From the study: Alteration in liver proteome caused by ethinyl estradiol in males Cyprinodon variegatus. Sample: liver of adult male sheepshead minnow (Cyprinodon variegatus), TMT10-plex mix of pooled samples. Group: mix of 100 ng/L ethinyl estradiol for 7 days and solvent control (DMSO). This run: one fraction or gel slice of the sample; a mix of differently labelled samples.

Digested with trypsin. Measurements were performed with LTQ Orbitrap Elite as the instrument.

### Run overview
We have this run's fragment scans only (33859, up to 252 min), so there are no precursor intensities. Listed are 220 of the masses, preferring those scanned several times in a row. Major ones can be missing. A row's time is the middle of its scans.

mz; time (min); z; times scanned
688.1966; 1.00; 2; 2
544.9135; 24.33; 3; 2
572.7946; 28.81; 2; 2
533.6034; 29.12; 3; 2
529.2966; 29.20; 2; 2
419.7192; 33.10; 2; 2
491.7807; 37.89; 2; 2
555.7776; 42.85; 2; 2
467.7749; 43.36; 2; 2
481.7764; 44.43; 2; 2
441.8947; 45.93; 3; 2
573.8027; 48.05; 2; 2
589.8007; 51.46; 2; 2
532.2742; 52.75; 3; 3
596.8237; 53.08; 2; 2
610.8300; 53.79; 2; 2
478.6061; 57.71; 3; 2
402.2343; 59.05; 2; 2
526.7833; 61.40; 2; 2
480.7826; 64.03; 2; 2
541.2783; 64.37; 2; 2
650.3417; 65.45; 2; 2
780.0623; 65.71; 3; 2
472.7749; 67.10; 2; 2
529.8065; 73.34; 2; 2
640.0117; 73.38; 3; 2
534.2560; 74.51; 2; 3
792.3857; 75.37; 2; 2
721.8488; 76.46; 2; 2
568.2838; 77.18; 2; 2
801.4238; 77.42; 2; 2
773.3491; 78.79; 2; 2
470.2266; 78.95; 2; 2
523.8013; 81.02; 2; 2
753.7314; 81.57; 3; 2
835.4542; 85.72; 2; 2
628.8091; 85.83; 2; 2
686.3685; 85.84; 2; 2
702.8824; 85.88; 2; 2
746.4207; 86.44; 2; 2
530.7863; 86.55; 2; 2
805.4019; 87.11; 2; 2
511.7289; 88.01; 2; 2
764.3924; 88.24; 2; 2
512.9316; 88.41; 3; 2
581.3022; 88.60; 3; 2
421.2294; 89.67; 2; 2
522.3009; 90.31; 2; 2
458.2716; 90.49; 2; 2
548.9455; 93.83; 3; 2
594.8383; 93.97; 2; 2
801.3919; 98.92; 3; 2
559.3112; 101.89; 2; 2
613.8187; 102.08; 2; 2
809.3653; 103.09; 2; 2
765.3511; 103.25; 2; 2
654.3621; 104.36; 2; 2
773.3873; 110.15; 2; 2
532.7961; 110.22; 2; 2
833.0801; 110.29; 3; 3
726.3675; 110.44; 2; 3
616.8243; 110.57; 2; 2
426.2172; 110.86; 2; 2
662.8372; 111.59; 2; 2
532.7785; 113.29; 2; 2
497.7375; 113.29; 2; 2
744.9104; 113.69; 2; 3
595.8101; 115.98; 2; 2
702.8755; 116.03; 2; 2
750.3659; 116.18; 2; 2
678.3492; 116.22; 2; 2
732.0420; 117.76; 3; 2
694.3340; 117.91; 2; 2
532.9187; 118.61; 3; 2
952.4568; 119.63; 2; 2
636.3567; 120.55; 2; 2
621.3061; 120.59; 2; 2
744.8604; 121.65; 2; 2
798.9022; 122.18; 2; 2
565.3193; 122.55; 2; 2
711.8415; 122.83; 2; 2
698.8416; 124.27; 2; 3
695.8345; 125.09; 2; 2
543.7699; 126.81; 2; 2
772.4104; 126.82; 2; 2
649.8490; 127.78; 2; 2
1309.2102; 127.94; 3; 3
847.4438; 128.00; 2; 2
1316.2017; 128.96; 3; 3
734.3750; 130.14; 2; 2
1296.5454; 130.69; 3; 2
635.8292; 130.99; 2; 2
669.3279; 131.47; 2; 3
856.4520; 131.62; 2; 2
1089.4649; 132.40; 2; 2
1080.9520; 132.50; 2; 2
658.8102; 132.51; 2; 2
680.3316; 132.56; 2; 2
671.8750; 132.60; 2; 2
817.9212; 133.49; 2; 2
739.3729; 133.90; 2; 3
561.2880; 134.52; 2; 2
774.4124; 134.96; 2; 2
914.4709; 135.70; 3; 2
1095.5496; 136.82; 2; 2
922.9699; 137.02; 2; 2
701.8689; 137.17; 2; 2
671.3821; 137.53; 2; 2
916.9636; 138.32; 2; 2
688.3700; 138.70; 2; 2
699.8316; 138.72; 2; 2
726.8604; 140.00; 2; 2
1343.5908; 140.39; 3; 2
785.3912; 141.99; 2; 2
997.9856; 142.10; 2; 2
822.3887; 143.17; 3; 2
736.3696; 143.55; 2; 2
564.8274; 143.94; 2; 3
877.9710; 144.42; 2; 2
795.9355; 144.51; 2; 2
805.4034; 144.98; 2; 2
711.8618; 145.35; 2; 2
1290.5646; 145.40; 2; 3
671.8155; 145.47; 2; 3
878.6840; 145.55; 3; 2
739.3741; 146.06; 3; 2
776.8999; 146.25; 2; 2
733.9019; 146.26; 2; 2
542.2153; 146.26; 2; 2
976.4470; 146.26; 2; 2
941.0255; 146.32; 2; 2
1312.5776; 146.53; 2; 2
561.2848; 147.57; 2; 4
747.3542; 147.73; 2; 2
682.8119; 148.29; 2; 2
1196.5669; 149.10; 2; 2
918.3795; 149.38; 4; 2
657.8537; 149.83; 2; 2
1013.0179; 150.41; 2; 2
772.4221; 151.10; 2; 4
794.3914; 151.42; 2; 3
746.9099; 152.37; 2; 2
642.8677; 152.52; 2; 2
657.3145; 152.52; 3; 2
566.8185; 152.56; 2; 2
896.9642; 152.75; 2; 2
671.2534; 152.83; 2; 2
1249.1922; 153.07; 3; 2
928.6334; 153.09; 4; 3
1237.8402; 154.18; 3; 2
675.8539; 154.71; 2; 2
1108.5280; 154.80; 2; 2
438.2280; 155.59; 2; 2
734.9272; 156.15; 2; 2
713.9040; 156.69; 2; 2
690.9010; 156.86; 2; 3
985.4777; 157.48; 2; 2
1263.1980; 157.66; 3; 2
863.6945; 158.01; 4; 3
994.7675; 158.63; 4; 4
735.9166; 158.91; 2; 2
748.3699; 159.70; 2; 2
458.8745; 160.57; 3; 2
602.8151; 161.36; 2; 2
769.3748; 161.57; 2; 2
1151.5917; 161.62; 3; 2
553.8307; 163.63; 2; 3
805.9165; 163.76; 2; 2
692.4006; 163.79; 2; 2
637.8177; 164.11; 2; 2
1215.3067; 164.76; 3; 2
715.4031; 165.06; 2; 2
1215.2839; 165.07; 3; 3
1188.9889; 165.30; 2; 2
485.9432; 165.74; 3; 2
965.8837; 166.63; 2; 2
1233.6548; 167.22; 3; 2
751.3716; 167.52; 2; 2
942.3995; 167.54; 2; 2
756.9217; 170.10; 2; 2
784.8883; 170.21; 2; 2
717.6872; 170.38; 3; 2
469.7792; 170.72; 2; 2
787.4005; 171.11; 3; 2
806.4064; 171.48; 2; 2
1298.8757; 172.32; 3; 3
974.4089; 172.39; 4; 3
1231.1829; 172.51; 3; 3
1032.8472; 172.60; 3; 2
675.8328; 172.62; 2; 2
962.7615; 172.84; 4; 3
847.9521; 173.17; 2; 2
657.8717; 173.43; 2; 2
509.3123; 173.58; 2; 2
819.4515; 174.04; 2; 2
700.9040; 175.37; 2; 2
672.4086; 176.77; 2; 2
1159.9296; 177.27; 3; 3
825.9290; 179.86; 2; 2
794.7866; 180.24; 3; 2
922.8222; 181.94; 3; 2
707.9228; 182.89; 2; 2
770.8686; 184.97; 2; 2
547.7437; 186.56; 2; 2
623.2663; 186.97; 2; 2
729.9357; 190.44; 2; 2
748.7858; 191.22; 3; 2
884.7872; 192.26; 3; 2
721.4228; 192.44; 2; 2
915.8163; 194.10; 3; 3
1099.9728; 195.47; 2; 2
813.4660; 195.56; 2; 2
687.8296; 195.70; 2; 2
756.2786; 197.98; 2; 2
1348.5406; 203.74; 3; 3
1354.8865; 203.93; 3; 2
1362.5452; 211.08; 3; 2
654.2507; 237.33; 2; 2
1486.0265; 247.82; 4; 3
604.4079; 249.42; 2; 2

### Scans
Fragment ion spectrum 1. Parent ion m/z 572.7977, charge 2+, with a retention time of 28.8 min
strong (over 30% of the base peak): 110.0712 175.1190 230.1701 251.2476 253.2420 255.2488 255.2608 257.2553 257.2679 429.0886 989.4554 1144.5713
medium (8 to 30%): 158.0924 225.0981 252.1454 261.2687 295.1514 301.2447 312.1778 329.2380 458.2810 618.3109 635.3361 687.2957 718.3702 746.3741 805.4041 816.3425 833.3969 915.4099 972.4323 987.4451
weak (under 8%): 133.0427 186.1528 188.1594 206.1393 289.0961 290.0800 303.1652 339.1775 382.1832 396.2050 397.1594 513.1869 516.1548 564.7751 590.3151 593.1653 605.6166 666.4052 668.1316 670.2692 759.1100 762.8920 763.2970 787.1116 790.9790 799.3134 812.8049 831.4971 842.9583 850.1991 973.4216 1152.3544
Best candidate: (+229.16)-VEC(+57.02)QSHR
Probability correct: 90%
Other candidates: n/a
Protein: Proteasome subunit alpha type (A0A3Q2DKQ1)
Peak assignments:
110.0712	immonium H
133.0427	immonium C(cam)
158.0924	y1-NH3+
175.1190	y1+
230.1701	intact tag
295.1514	y2-NH3+
301.2447	a1+
312.1778	y2+
329.2380	b1+
382.1832	y3-NH3+
458.2810	b2+
513.1869	int(C(+57.02)QSH)
590.3151	a3+
618.3109	b3+
670.2692	y5-NH3+
687.2957	y5+
718.3702	a4+
746.3741	b4+
799.3134	y6-NH3+
805.4041	a5+
816.3425	y6+
833.3969	b5+
1144.5713	prec+

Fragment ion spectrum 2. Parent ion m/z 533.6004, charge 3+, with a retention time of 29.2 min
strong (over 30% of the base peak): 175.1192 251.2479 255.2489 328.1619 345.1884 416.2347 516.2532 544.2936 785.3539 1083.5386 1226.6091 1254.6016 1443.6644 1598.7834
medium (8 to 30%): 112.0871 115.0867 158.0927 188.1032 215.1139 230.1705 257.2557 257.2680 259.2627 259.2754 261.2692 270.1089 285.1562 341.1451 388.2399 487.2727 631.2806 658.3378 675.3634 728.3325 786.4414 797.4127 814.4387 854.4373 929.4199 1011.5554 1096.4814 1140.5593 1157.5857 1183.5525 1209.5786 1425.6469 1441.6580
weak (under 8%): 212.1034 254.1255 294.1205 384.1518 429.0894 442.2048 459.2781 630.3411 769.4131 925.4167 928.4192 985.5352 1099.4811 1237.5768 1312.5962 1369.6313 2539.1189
Best candidate: (+229.16)-GEAGNRGPDGNP(+15.99)GR
Probability correct: 75%
Other candidates: n/a
Protein: Collagen, type I, alpha 2 (A0A3Q2FX51), if the peptide is right
Peak assignments:
112.0871	immonium R-NH3
158.0927	y1-NH3+
175.1192	y1+
215.1139	y2-NH3+
230.1705	intact tag
270.1089	int(GPD)
328.1619	y3-NH3+
345.1884	y3+
384.1518	int(PDGN)
388.2399	a2+
416.2347	b2+
442.2048	y4-NH3+
459.2781	a3+
487.2727	b3+
516.2532	y5+
544.2936	b4+
630.3411	a5+
631.2806	y6+
658.3378	b5+
728.3325	y7+
785.3539	y8+
786.4414	a6+
797.4127	b6-NH3+
814.4387	b6+
854.4373	b7-NH3+
1083.5386	b9+
1140.5593	b10+
1183.5525	y12+
1226.6091	a11+
1237.5768	b11-NH3+
1254.6016	b11+
1312.5962	y13+
1598.7834	prec+

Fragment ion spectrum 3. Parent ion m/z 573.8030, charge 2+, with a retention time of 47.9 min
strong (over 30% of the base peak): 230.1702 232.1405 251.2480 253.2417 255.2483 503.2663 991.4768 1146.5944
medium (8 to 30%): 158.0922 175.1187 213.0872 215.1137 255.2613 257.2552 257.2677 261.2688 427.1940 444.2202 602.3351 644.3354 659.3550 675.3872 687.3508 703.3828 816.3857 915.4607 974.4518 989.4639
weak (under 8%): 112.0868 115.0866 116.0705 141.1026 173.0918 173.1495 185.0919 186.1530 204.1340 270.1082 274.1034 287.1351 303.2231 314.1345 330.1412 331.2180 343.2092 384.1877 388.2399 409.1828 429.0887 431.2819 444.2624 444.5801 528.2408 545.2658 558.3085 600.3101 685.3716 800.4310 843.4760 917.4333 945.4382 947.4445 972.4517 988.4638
Best candidate: (+229.16)-TGDVTPDGR
Probability correct: 99%
Other candidates: n/a
Protein: Acyl-coenzyme A oxidase (A0A3Q2GIA7)
Peak assignments:
112.0868	immonium R-NH3
158.0922	y1-NH3+
175.1187	y1+
185.0919	int(PD-CO)
213.0872	int(PD)
215.1137	y2-NH3+
230.1702	intact tag
232.1405	y2+
270.1082	int(PDG)
303.2231	a1+
314.1345	int(TPD)
330.1412	y3-NH3+
331.2180	b1+
388.2399	b2+
427.1940	y4-NH3+
444.2202	y4+
503.2663	b3+
528.2408	y5-NH3+
545.2658	y5+
602.3351	b4+
644.3354	y6+
675.3872	a5+
685.3716	b5-H2O+
703.3828	b5+
800.4310	b6+
816.3857	y8+
915.4607	b7+
1146.5944	prec+

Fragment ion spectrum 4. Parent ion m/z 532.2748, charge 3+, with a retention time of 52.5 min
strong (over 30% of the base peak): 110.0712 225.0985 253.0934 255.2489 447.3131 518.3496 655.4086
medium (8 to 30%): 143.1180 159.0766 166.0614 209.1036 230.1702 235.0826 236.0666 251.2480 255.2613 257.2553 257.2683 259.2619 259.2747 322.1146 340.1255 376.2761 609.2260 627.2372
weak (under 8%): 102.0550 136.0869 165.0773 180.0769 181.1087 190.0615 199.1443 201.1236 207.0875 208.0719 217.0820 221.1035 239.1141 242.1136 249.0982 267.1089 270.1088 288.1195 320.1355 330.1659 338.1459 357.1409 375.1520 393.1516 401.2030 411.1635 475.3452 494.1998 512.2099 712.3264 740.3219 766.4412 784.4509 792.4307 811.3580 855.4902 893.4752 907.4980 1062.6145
Best candidate: DHSATDLAEHAAK(+229.16)
Probability correct: 99%
Other candidates: n/a
Protein: Acetyl-CoA acyltransferase 2 (A0A3Q2ECR0)
Peak assignments:
102.0550	immonium E
110.0712	immonium H
159.0766	int(SA)
181.1087	int(HA-CO)
209.1036	int(HA)
217.0820	int(TD)
225.0985	a2+
230.1702	intact tag
235.0826	b2-H2O+
239.1141	int(EH-CO)
249.0982	int(EH-H2O)
253.0934	b2+
267.1089	int(EH)
270.1088	int(ATD-H2O)
288.1195	int(ATD)
320.1355	int(AEH-H2O)
322.1146	b3-H2O+
330.1659	int(TDL)
338.1459	int(AEH)
340.1255	b3+
375.1520	int(SATD)
376.2761	y1+
393.1516	b4-H2O+
401.2030	int(ATDL)
411.1635	b4+
447.3131	y2+
494.1998	b5-H2O+
512.2099	b5+
518.3496	y3+
609.2260	b6-H2O+
627.2372	b6+
655.4086	y4+
712.3264	a7+
740.3219	b7+
766.4412	y5-H2O+
784.4509	y5+
811.3580	b8+
855.4902	y6+

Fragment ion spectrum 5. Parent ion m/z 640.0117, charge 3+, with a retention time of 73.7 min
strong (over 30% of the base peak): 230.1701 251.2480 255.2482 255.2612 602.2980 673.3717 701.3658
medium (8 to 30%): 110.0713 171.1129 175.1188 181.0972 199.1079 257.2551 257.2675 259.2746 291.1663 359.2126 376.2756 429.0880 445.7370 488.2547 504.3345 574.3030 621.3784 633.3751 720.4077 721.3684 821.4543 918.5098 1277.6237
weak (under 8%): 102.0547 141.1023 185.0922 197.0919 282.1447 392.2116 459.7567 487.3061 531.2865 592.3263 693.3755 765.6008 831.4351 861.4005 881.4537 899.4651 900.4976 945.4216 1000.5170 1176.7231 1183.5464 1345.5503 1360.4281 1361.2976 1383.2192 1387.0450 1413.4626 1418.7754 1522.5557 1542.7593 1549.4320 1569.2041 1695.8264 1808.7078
Best candidate: (+229.16)-EENVPTTPTSEQK(+229.16)
Probability correct: 99%
Other candidates: n/a
Protein: DNA-(apurinic or apyrimidinic site) lyase (A0A3Q2DY75)
Peak assignments:
102.0547	immonium E
171.1129	int(PT-CO)
181.0972	int(PT-H2O)
199.1079	int(PT)
230.1701	intact tag
359.2126	b1+
376.2756	y1+
459.7567	y6++
487.3061	y2-NH3+
488.2547	b2+
504.3345	y2+
574.3030	a3+
602.2980	b3+
633.3751	y3+
673.3717	a4+
701.3658	b4+
720.4077	y4+
821.4543	y5+
881.4537	b6-H2O+
899.4651	b6+
900.4976	y6-H2O+
918.5098	y6+
1000.5170	b7+
1542.7593	b12+

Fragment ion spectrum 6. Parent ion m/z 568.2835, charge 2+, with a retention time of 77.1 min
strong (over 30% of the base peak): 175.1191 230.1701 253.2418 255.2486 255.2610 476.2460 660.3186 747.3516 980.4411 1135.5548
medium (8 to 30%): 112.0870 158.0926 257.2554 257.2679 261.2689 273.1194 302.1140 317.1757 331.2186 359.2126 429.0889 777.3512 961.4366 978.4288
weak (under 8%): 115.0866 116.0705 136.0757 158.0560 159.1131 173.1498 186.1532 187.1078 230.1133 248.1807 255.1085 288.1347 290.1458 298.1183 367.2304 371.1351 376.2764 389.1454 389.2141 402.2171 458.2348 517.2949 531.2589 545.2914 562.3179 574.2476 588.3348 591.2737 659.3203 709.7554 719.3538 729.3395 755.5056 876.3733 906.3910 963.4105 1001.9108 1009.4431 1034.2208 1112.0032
Best candidate: (+229.16)-EWDSVDR
Probability correct: 99%
Other candidates: n/a
Protein: Calpain-1 catalytic subunit (A0A3Q2DRA6)
Peak assignments:
112.0870	immonium R-NH3
158.0926	y1-NH3+
175.1191	y1+
230.1133	y4-NH3++
230.1701	intact tag
273.1194	y2-NH3+
290.1458	y2+
331.2186	a1+
359.2126	b1+
371.1351	int(WDS-H2O)
389.1454	int(WDS)
389.2141	y3+
458.2348	y4-H2O+
476.2460	y4+
517.2949	a2+
545.2914	b2+
574.2476	y5-NH3+
591.2737	y5+
660.3186	b3+
719.3538	a4+
729.3395	b4-H2O+
747.3516	b4+
777.3512	y6+
1135.5548	prec+

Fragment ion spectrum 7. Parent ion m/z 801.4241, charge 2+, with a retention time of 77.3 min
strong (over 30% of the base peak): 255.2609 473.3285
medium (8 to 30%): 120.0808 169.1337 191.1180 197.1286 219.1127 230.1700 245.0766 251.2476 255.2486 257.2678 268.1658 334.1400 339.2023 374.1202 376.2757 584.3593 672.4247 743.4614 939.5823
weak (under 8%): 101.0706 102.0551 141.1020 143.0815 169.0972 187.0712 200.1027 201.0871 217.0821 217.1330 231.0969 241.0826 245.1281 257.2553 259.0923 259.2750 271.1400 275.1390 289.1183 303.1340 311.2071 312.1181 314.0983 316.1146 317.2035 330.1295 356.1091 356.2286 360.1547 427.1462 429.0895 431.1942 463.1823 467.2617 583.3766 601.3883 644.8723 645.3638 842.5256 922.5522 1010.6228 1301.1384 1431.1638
Best candidate: FADEEAPVAAQPK(+229.16)
Probability correct: 99%
Other candidates: n/a
Protein: Dolichyl-diphosphooligosaccharide--protein glycosyltransferase subunit 2 (A0A3Q2C847)
Peak assignments:
101.0706	immonium Q
102.0551	immonium E
120.0808	immonium F
141.1020	int(AP-CO)
143.0815	int(AA)
169.0972	int(AP)
169.1337	int(PV-CO)
187.0712	int(AD)
191.1180	a2+
197.1286	int(PV)
200.1027	int(AQ)
201.0871	int(EA)
217.0821	int(DE-CO)
219.1127	b2+
230.1700	intact tag
231.0969	int(EE-CO)
241.0826	int(EE-H2O)
245.0766	int(DE)
259.0923	int(EE)
268.1658	int(APV)
271.1400	int(AAQ)
312.1181	int(EEA-H2O)
316.1146	int(ADE)
330.1295	int(EEA)
334.1400	b3+
339.2023	int(APVA)
356.1091	int(DEE-H2O)
374.1202	int(DEE)
376.2757	y1+
463.1823	b4+
467.2617	int(PVAAQ)
473.3285	y2+
583.3766	y3-H2O+
584.3593	y3-NH3+
601.3883	y3+
672.4247	y4+
743.4614	y5+
842.5256	y6+
922.5522	y7-NH3+
939.5823	y7+
1010.6228	y8+

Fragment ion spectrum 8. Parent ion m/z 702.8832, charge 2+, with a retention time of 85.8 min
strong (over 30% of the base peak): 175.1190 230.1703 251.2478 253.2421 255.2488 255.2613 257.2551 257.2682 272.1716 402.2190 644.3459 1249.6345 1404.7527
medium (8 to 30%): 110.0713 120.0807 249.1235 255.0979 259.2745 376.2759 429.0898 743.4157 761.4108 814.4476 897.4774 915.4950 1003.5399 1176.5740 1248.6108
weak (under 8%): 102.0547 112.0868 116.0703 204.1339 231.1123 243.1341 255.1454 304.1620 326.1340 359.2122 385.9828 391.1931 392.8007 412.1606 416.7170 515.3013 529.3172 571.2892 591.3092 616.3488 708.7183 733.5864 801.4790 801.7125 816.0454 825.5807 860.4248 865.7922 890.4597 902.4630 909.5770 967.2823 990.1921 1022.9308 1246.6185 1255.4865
Best candidate: (+229.16)-GDLEVATVSER
Probability correct: 99%
Other candidates: n/a
Protein: CAP-GLY domain containing linker protein 1a (A0A3Q2DMJ4)
Peak assignments:
102.0547	immonium E
112.0868	immonium R-NH3
175.1190	y1+
230.1703	intact tag
304.1620	y2+
391.1931	y3+
402.2190	b2+
515.3013	b3+
591.3092	y5+
616.3488	a4+
644.3459	b4+
743.4157	b5+
761.4108	y7+
814.4476	b6+
890.4597	y8+
897.4774	b7-H2O+
915.4950	b7+
1003.5399	y9+
1404.7527	prec+

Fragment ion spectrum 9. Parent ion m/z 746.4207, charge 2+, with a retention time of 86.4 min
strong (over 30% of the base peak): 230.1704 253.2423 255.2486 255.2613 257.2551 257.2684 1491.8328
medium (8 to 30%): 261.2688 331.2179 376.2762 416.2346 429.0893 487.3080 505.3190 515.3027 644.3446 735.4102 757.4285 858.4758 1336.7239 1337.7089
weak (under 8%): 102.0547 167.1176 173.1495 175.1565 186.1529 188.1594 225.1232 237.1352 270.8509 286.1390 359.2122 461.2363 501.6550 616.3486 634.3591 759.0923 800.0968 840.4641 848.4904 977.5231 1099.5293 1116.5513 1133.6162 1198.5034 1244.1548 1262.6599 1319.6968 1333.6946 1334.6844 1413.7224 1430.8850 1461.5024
Best candidate: (+229.16)-EGVELTEEK(+229.16)
Probability correct: 99%
Other candidates: n/a
Protein: 5'-3' exoribonuclease (A0A3Q2DAQ1)
Peak assignments:
102.0547	immonium E
230.1704	intact tag
286.1390	int(GVE)
331.2179	a1+
359.2122	b1+
376.2762	y1+
416.2346	b2+
487.3080	a3+
505.3190	y2+
515.3027	b3+
616.3486	y3-H2O+
634.3591	y3+
644.3446	b4+
735.4102	y4+
757.4285	b5+
840.4641	b6-H2O+
848.4904	y5+
858.4758	b6+
977.5231	y6+
1116.5513	b8+
1133.6162	y8+
1491.8328	prec+

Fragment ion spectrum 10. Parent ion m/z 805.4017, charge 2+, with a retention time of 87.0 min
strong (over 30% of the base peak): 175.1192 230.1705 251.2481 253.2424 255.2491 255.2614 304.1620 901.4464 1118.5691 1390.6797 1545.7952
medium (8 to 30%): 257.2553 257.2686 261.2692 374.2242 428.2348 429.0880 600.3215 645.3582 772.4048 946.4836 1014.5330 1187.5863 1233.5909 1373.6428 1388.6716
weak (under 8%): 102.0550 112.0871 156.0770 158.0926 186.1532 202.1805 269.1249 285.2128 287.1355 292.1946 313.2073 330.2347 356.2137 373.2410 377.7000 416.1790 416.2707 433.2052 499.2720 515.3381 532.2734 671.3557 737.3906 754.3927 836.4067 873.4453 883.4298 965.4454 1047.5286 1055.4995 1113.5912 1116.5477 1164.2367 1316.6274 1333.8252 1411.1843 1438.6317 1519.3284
Best candidate: (+229.16)-M(+15.99)DATATELVEER
Probability correct: 99%
Other candidates: n/a
Protein: Malate dehydrogenase (A0A3Q2D570)
Peak assignments:
102.0550	immonium E
112.0871	immonium R-NH3
158.0926	y1-NH3+
175.1192	y1+
230.1705	intact tag
287.1355	y2-NH3+
304.1620	y2+
416.1790	y3-NH3+
428.2348	b2-CH4SO+
433.2052	y3+
499.2720	b3-CH4SO+
532.2734	y4+
600.3215	b4-CH4SO+
645.3582	y5+
671.3557	b5-CH4SO+
772.4048	b6-CH4SO+
836.4067	b6+
901.4464	b7-CH4SO+
946.4836	y8+
965.4454	b7+
1014.5330	b8-CH4SO+
1047.5286	y9+
1118.5691	y10+
1233.5909	y11+

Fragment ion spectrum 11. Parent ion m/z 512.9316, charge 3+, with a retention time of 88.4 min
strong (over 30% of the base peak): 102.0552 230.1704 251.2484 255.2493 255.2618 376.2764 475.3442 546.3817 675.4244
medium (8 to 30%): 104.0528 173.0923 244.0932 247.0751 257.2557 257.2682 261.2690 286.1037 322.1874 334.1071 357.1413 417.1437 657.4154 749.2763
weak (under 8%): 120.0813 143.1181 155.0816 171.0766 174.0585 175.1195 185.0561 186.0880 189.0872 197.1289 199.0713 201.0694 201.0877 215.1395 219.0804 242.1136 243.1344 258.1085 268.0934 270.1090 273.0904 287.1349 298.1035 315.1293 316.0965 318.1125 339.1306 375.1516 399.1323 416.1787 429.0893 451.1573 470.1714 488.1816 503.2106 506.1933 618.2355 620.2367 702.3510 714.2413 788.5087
Best candidate: MDSTANEIEAVK(+229.16)
Probability correct: 99%
Other candidates: n/a
Protein: Protein disulfide-isomerase (A0A3Q2CL87)
Peak assignments:
102.0552	immonium E
104.0528	immonium M
155.0816	int(TA-H2O)
171.0766	int(ST-H2O)
173.0923	int(TA)
186.0880	int(AN)
189.0872	int(ST)
201.0877	int(EA)
215.1395	int(EI-CO)
219.0804	a2+
230.1704	intact tag
243.1344	int(EI)
244.0932	int(NE)
247.0751	b2+
287.1349	int(TAN)
315.1293	int(ANE)
316.0965	b3-H2O+
334.1071	b3+
375.1516	int(DSTA)
376.2764	y1+
416.1787	int(TANE)
417.1437	b4-H2O+
475.3442	y2+
488.1816	b5-H2O+
506.1933	b5+
546.3817	y3+
620.2367	b6+
657.4154	y4-H2O+
675.4244	y4+
749.2763	b7+
788.5087	y5+

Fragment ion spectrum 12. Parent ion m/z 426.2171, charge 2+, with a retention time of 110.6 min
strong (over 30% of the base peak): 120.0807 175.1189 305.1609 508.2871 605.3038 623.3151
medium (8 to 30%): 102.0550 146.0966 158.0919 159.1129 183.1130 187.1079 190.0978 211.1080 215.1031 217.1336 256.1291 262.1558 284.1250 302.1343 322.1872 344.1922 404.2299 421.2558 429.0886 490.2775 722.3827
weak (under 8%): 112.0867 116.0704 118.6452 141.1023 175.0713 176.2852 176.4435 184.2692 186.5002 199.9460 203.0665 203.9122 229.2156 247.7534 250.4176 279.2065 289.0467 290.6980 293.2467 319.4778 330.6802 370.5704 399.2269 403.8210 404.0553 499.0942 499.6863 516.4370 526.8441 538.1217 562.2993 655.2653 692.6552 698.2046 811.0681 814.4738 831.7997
Best candidate: (+42.01)-SVDSVFR
Probability correct: 99%
Other candidates: n/a
Protein: Glycine N-methyltransferase (A0A3Q2CRK8)
Peak assignments:
102.0550	a1+
112.0867	immonium R-NH3
120.0807	immonium F
158.0919	y1-NH3+
159.1129	int(SV-CO)
175.0713	int(DS-CO)
175.1189	y1+
187.1079	int(SV)
203.0665	int(DS)
211.1080	b2-H2O+
215.1031	int(VD)
284.1250	int(VDS-H2O)
302.1343	int(VDS)
305.1609	y2-NH3+
322.1872	y2+
404.2299	y3-NH3+
421.2558	y3+
490.2775	y4-H2O+
508.2871	y4+
605.3038	y5-H2O+
623.3151	y5+
722.3827	y6+

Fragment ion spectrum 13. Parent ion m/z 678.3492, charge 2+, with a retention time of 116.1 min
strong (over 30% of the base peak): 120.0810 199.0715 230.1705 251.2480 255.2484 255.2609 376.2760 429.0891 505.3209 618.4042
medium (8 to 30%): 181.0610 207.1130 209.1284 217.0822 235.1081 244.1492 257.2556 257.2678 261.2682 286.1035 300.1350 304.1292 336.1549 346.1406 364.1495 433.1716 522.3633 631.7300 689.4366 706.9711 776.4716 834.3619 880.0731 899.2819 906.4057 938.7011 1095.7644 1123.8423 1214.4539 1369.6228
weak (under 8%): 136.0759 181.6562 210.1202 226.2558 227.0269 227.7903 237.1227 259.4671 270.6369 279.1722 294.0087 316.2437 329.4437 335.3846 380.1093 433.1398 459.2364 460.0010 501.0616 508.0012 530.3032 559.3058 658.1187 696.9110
Best candidate: (+42.01)-SSFSESALEK(+229.16)
Probability correct: 99%
Other candidates: n/a
Protein: Regulation of nuclear pre-mRNA domain containing 1B (A0A3Q2C903)
Peak assignments:
120.0810	immonium F
199.0715	b2-H2O+
217.0822	b2+
230.1705	intact tag
336.1549	a3+
346.1406	b3-H2O+
364.1495	b3+
376.2760	y1+
433.1716	b4-H2O+
505.3209	y2+
618.4042	y3+
689.4366	y4+
776.4716	y5+

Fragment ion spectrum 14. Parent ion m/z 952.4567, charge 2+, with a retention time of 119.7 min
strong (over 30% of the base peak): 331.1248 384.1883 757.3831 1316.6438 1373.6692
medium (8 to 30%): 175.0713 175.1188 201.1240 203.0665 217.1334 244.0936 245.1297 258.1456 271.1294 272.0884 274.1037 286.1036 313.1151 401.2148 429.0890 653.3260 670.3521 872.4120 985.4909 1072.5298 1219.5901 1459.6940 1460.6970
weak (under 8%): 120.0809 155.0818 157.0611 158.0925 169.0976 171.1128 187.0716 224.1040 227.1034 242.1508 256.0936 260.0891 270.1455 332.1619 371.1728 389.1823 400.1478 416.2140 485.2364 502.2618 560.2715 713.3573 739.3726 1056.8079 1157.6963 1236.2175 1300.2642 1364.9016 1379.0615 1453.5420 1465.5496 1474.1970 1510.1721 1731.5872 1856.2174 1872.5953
Best candidate: SDAGLSGPFSLDSPATPER
Probability correct: 99%
Other candidates: n/a
Protein: Aldehyde oxidase 6 (A0A3Q2DJQ9)
Peak assignments:
120.0809	immonium F
155.0818	int(GP)
158.0925	y1-NH3+
169.0976	int(PA)
171.1128	int(GL)
175.0713	a2+
175.1188	y1+
187.0716	int(DA)
201.1240	int(LS)
203.0665	b2+
217.1334	int(PF-CO)
227.1034	int(PE)
242.1508	int(AGL)
244.0936	int(DAG)
245.1297	int(PF)
256.0936	b3-H2O+
258.1456	int(GLS)
270.1455	int(PAT)
274.1037	b3+
313.1151	b4-H2O+
331.1248	b4+
332.1619	int(PFS)
384.1883	y3-NH3+
389.1823	int(SGPF)
401.2148	y3+
485.2364	y4-NH3+
502.2618	y4+
560.2715	int(PFSLD)
653.3260	y6-NH3+
670.3521	y6+
739.3726	y7-H2O+
757.3831	y7+
872.4120	y8+
985.4909	y9+
1072.5298	y10+
1219.5901	y11+
1316.6438	y12+
1373.6692	y13+
1460.6970	y14+

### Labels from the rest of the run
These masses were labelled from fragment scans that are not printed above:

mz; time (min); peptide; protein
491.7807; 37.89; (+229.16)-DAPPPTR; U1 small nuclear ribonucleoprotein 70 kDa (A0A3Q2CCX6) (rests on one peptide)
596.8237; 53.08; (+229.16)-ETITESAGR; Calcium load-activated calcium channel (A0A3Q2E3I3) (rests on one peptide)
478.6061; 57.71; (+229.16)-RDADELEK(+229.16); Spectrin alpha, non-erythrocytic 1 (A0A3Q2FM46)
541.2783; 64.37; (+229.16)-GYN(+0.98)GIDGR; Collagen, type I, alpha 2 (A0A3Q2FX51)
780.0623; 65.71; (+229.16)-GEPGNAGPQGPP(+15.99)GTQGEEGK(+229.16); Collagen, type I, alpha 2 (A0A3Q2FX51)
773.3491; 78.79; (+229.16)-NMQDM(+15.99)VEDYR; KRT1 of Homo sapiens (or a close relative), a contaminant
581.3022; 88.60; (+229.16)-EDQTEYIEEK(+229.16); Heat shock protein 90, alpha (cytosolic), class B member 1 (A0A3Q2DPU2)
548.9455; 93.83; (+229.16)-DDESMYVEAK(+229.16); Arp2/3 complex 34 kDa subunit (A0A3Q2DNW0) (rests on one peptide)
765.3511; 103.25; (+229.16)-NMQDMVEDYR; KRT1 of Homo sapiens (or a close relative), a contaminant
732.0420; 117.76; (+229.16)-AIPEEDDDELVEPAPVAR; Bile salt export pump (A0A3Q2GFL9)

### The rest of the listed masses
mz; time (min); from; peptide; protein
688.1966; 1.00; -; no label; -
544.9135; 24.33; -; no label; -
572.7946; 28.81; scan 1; (+229.16)-VEC(+57.02)QSHR; Proteasome subunit alpha type (A0A3Q2DKQ1)
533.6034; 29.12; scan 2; (+229.16)-GEAGNRGPDGNP(+15.99)GR (uncertain); Collagen, type I, alpha 2 (A0A3Q2FX51), if the peptide is right
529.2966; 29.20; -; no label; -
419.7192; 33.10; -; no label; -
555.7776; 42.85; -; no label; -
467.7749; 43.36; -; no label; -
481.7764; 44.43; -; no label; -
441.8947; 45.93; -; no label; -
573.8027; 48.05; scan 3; (+229.16)-TGDVTPDGR; Acyl-coenzyme A oxidase (A0A3Q2GIA7)
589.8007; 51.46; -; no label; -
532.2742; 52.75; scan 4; DHSATDLAEHAAK(+229.16); Acetyl-CoA acyltransferase 2 (A0A3Q2ECR0)
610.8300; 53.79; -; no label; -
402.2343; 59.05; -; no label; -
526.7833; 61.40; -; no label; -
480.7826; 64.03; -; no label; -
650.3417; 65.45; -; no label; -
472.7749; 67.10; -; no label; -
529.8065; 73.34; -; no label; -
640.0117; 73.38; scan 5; (+229.16)-EENVPTTPTSEQK(+229.16); DNA-(apurinic or apyrimidinic site) lyase (A0A3Q2DY75)
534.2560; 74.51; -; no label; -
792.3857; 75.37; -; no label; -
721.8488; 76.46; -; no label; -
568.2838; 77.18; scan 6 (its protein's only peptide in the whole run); (+229.16)-EWDSVDR; Calpain-1 catalytic subunit (A0A3Q2DRA6) (rests on one peptide)
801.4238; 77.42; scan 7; FADEEAPVAAQPK(+229.16); Dolichyl-diphosphooligosaccharide--protein glycosyltransferase subunit 2 (A0A3Q2C847)
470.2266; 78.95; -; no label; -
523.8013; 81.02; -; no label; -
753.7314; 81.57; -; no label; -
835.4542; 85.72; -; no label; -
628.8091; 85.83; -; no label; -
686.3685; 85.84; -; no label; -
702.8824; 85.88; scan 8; (+229.16)-GDLEVATVSER; CAP-GLY domain containing linker protein 1a (A0A3Q2DMJ4)
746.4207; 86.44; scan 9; (+229.16)-EGVELTEEK(+229.16); 5'-3' exoribonuclease (A0A3Q2DAQ1)
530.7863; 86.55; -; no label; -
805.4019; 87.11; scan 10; (+229.16)-M(+15.99)DATATELVEER; Malate dehydrogenase (A0A3Q2D570)
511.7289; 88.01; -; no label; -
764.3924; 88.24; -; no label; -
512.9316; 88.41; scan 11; MDSTANEIEAVK(+229.16); Protein disulfide-isomerase (A0A3Q2CL87)
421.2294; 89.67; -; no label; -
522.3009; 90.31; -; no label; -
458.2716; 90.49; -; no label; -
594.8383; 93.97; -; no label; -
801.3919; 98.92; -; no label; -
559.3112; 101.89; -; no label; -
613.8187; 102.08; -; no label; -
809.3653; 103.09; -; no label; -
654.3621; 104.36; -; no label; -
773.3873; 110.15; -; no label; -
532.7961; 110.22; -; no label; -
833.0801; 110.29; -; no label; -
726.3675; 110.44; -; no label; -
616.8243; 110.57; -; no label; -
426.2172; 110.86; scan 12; (+42.01)-SVDSVFR; Glycine N-methyltransferase (A0A3Q2CRK8)
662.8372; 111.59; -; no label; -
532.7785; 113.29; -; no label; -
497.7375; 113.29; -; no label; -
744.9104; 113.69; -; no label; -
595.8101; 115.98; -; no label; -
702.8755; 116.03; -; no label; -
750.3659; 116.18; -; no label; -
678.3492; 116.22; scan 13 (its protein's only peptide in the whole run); (+42.01)-SSFSESALEK(+229.16); Regulation of nuclear pre-mRNA domain containing 1B (A0A3Q2C903) (rests on one peptide)
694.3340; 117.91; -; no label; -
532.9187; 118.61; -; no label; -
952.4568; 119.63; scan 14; SDAGLSGPFSLDSPATPER; Aldehyde oxidase 6 (A0A3Q2DJQ9)
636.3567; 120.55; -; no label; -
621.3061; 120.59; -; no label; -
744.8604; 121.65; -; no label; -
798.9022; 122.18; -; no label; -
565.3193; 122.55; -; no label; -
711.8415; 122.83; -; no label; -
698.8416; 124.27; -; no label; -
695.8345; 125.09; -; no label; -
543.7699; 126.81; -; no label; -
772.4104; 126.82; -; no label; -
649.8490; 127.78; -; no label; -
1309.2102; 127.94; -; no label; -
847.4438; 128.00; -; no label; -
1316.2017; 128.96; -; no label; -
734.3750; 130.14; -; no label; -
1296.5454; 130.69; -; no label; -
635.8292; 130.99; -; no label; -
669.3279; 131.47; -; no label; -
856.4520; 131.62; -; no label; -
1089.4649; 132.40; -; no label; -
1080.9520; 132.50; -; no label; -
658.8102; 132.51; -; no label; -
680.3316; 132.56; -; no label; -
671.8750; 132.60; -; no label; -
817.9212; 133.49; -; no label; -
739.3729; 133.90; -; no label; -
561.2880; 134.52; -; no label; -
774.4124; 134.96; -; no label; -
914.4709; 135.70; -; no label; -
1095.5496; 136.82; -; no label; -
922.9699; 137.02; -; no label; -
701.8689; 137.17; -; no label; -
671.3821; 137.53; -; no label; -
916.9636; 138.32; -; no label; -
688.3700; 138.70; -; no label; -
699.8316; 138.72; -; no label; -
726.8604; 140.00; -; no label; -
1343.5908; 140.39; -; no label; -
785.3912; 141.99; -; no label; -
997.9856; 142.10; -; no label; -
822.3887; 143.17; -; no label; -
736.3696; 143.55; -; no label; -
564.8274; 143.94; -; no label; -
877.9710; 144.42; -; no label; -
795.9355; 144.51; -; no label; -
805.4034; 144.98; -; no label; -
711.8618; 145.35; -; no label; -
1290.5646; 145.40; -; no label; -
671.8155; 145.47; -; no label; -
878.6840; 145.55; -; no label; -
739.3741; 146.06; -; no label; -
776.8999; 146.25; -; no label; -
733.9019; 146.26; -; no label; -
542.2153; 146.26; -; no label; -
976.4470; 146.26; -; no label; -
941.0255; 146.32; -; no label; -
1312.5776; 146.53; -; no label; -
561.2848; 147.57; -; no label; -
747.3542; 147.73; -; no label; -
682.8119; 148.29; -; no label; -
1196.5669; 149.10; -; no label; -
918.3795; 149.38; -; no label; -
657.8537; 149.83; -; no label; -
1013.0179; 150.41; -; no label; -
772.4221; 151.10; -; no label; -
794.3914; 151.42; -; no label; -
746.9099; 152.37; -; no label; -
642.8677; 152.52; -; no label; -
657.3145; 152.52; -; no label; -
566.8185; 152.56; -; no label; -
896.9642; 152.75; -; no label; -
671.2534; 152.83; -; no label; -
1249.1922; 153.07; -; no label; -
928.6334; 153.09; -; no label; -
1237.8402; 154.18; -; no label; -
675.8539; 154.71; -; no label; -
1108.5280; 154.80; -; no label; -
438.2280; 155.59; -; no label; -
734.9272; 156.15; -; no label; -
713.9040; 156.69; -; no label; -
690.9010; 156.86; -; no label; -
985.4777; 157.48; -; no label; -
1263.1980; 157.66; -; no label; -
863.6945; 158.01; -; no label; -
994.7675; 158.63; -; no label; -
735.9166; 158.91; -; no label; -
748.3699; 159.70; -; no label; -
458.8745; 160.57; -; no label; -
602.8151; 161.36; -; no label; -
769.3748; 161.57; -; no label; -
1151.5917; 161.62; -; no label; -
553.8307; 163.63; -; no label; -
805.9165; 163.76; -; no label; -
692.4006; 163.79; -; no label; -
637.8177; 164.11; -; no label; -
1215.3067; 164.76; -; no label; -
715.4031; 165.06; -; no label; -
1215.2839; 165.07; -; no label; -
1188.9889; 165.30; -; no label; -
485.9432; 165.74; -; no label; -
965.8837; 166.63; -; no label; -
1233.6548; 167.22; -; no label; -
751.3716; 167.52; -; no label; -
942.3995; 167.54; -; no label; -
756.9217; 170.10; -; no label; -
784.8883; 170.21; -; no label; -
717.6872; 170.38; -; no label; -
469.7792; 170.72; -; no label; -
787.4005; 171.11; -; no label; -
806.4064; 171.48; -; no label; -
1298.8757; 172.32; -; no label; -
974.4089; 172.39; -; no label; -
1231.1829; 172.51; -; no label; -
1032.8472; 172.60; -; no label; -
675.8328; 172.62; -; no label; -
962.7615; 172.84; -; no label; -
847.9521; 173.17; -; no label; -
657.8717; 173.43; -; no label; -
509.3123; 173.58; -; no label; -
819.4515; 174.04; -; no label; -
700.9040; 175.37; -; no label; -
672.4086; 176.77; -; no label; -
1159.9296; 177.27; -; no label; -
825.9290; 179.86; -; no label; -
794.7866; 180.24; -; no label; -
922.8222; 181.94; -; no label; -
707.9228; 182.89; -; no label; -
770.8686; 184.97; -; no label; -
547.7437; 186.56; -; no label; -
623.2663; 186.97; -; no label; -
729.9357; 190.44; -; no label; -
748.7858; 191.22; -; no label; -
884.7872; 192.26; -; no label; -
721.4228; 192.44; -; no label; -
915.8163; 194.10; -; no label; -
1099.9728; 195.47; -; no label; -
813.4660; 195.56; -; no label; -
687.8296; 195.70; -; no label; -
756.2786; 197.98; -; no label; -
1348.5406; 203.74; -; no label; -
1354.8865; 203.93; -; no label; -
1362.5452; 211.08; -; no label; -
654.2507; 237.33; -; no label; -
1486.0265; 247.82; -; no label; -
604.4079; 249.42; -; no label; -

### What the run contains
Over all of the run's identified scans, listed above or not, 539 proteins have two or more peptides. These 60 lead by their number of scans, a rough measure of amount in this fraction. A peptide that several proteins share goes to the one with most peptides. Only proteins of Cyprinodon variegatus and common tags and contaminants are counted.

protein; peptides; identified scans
Fructose-bisphosphate aldolase (A0A3Q2GRH8); 12; 32
Betaine--homocysteine S-methyltransferase 1-like (A0A3Q2CUE2); 11; 24
Actin gamma 1 (ACTG1, A0A3Q2CCN4); 8; 18
Metallothionein (A0A3Q2FS41); 4; 18
Keratin 8 (A0A3Q2DAH1); 13; 15
Dolichyl-diphosphooligosaccharide--protein glycosyltransferase subunit 1 (A0A3Q2GGC5); 11; 14
Keratin, type II cytoskeletal 1 (KRT1, P04264, Homo sapiens), a common contaminant; 9; 14
Protein disulfide-isomerase (A0A3Q2CL87); 9; 14
Phenylalanine-4-hydroxylase (A0A3Q2D4E9); 9; 14
Pyruvate carboxylase (A0A3Q2FYH2); 11; 13
Vigilin (A0A3Q2GMX5); 10; 12
Spectrin beta chain (A0A3Q2GIH4); 9; 12
Heat shock protein 90, alpha (cytosolic), class B member 1 (A0A3Q2DPU2); 7; 12
Keratin, type I cytoskeletal 10 (KRT10, P13645, Homo sapiens), a common contaminant; 7; 11
phosphoenolpyruvate carboxykinase (GTP) (A0A3Q2FEZ2); 7; 11
ATP synthase subunit alpha (A0A3Q2G3Z7); 5; 11
Glutamate dehydrogenase (A0A3Q2DEG7); 5; 11
Spectrin beta, non-erythrocytic 1 (A0A3Q2FLU7); 10; 10
Eukaryotic translation initiation factor 3 subunit A (EIF3A, A0A3Q2CF84); 10; 10
Transitional endoplasmic reticulum ATPase (A0A3Q2CVW5); 10; 10
Myosin-9 (A0A3Q2DV74); 8; 10
Tropomyosin 4a (A0A3Q2C9B2); 8; 10
60S ribosomal protein L13 (A0A3Q2DCX1); 7; 10
Complement C3-like (A0A3Q2EAS2); 6; 10
N-myc downstream regulated 1a (A0A3Q2E1Z3); 6; 10
Collagen, type I, alpha 2 (A0A3Q2FX51); 5; 10
Superoxide dismutase [Cu-Zn] (A0A3Q2EED7); 5; 10
Collagen, type I, alpha 1a (A0A3Q2CSU4); 8; 9
Staphylococcal nuclease domain-containing protein (A0A3Q2CS05); 8; 9
Endoplasmic reticulum chaperone BIP (A0A3Q2EDD4); 8; 9
Catalase (A0A3Q2EEA2); 8; 9
Calcium-transporting ATPase (A0A3Q2G8D6); 7; 9
Ribosomal protein S10 (A0A3Q2FWB5); 7; 9
Eukaryotic translation elongation factor 2 (A0A3Q2CGD0); 6; 9
Triokinase/FMN cyclase (A0A3Q2CTX9); 6; 9
Isocitrate dehydrogenase [NADP] (A0A3Q2C9H4); 6; 9
Fructose-1,6-bisphosphatase 1 (A0A3Q2C6C7); 6; 9
Apolipoprotein A-II (A0A3Q2DAA4); 6; 9
Dimethylglycine dehydrogenase, mitochondrial (A0A3Q2CYX2); 5; 9
Small ribosomal subunit protein eS1 (RPS3A, A0A3Q2DBU0); 5; 9
Apolipoprotein A-Ib (A0A3Q2D4Y7); 5; 9
DNA-(apurinic or apyrimidinic site) lyase (A0A3Q2DY75); 3; 9
Eukaryotic translation initiation factor 4B (A0A3Q2DGU1); 8; 8
Ribosome binding protein 1a (A0A3Q2ECP7); 7; 8
Nucleolin (A0A3Q2CX89); 7; 8
Polyadenylate-binding protein (A0A3Q2EHS8); 7; 8
Ezrin b (A0A3Q2DNY9); 7; 8
Bile salt export pump (A0A3Q2GFL9); 6; 8
Endoplasmin (A0A3Q2FP25); 6; 8
Protein disulfide-isomerase (A0A3Q2DYC6); 6; 8
Calreticulin (A0A3Q2G0E5); 6; 8
Alpha-1,4 glucan phosphorylase (A0A3Q2CIL7); 5; 8
Beta-enolase (A0A3Q2D3J9); 5; 8
Si:ch211-156l18.7 (A0A3Q2EF51); 5; 8
Malate dehydrogenase (A0A3Q2D570); 5; 8
Triosephosphate isomerase (A0A3Q2DJX4); 5; 8
High mobility group nucleosomal binding domain 7 (A0A3Q2GDD8); 5; 8
Keratin, type I cytoskeletal 9 (KRT9, P35527, Homo sapiens), a common contaminant; 3; 8
Talin 1 (A0A3Q2DFV7); 7; 7
Lamin A (A0A3Q2EGX0); 7; 7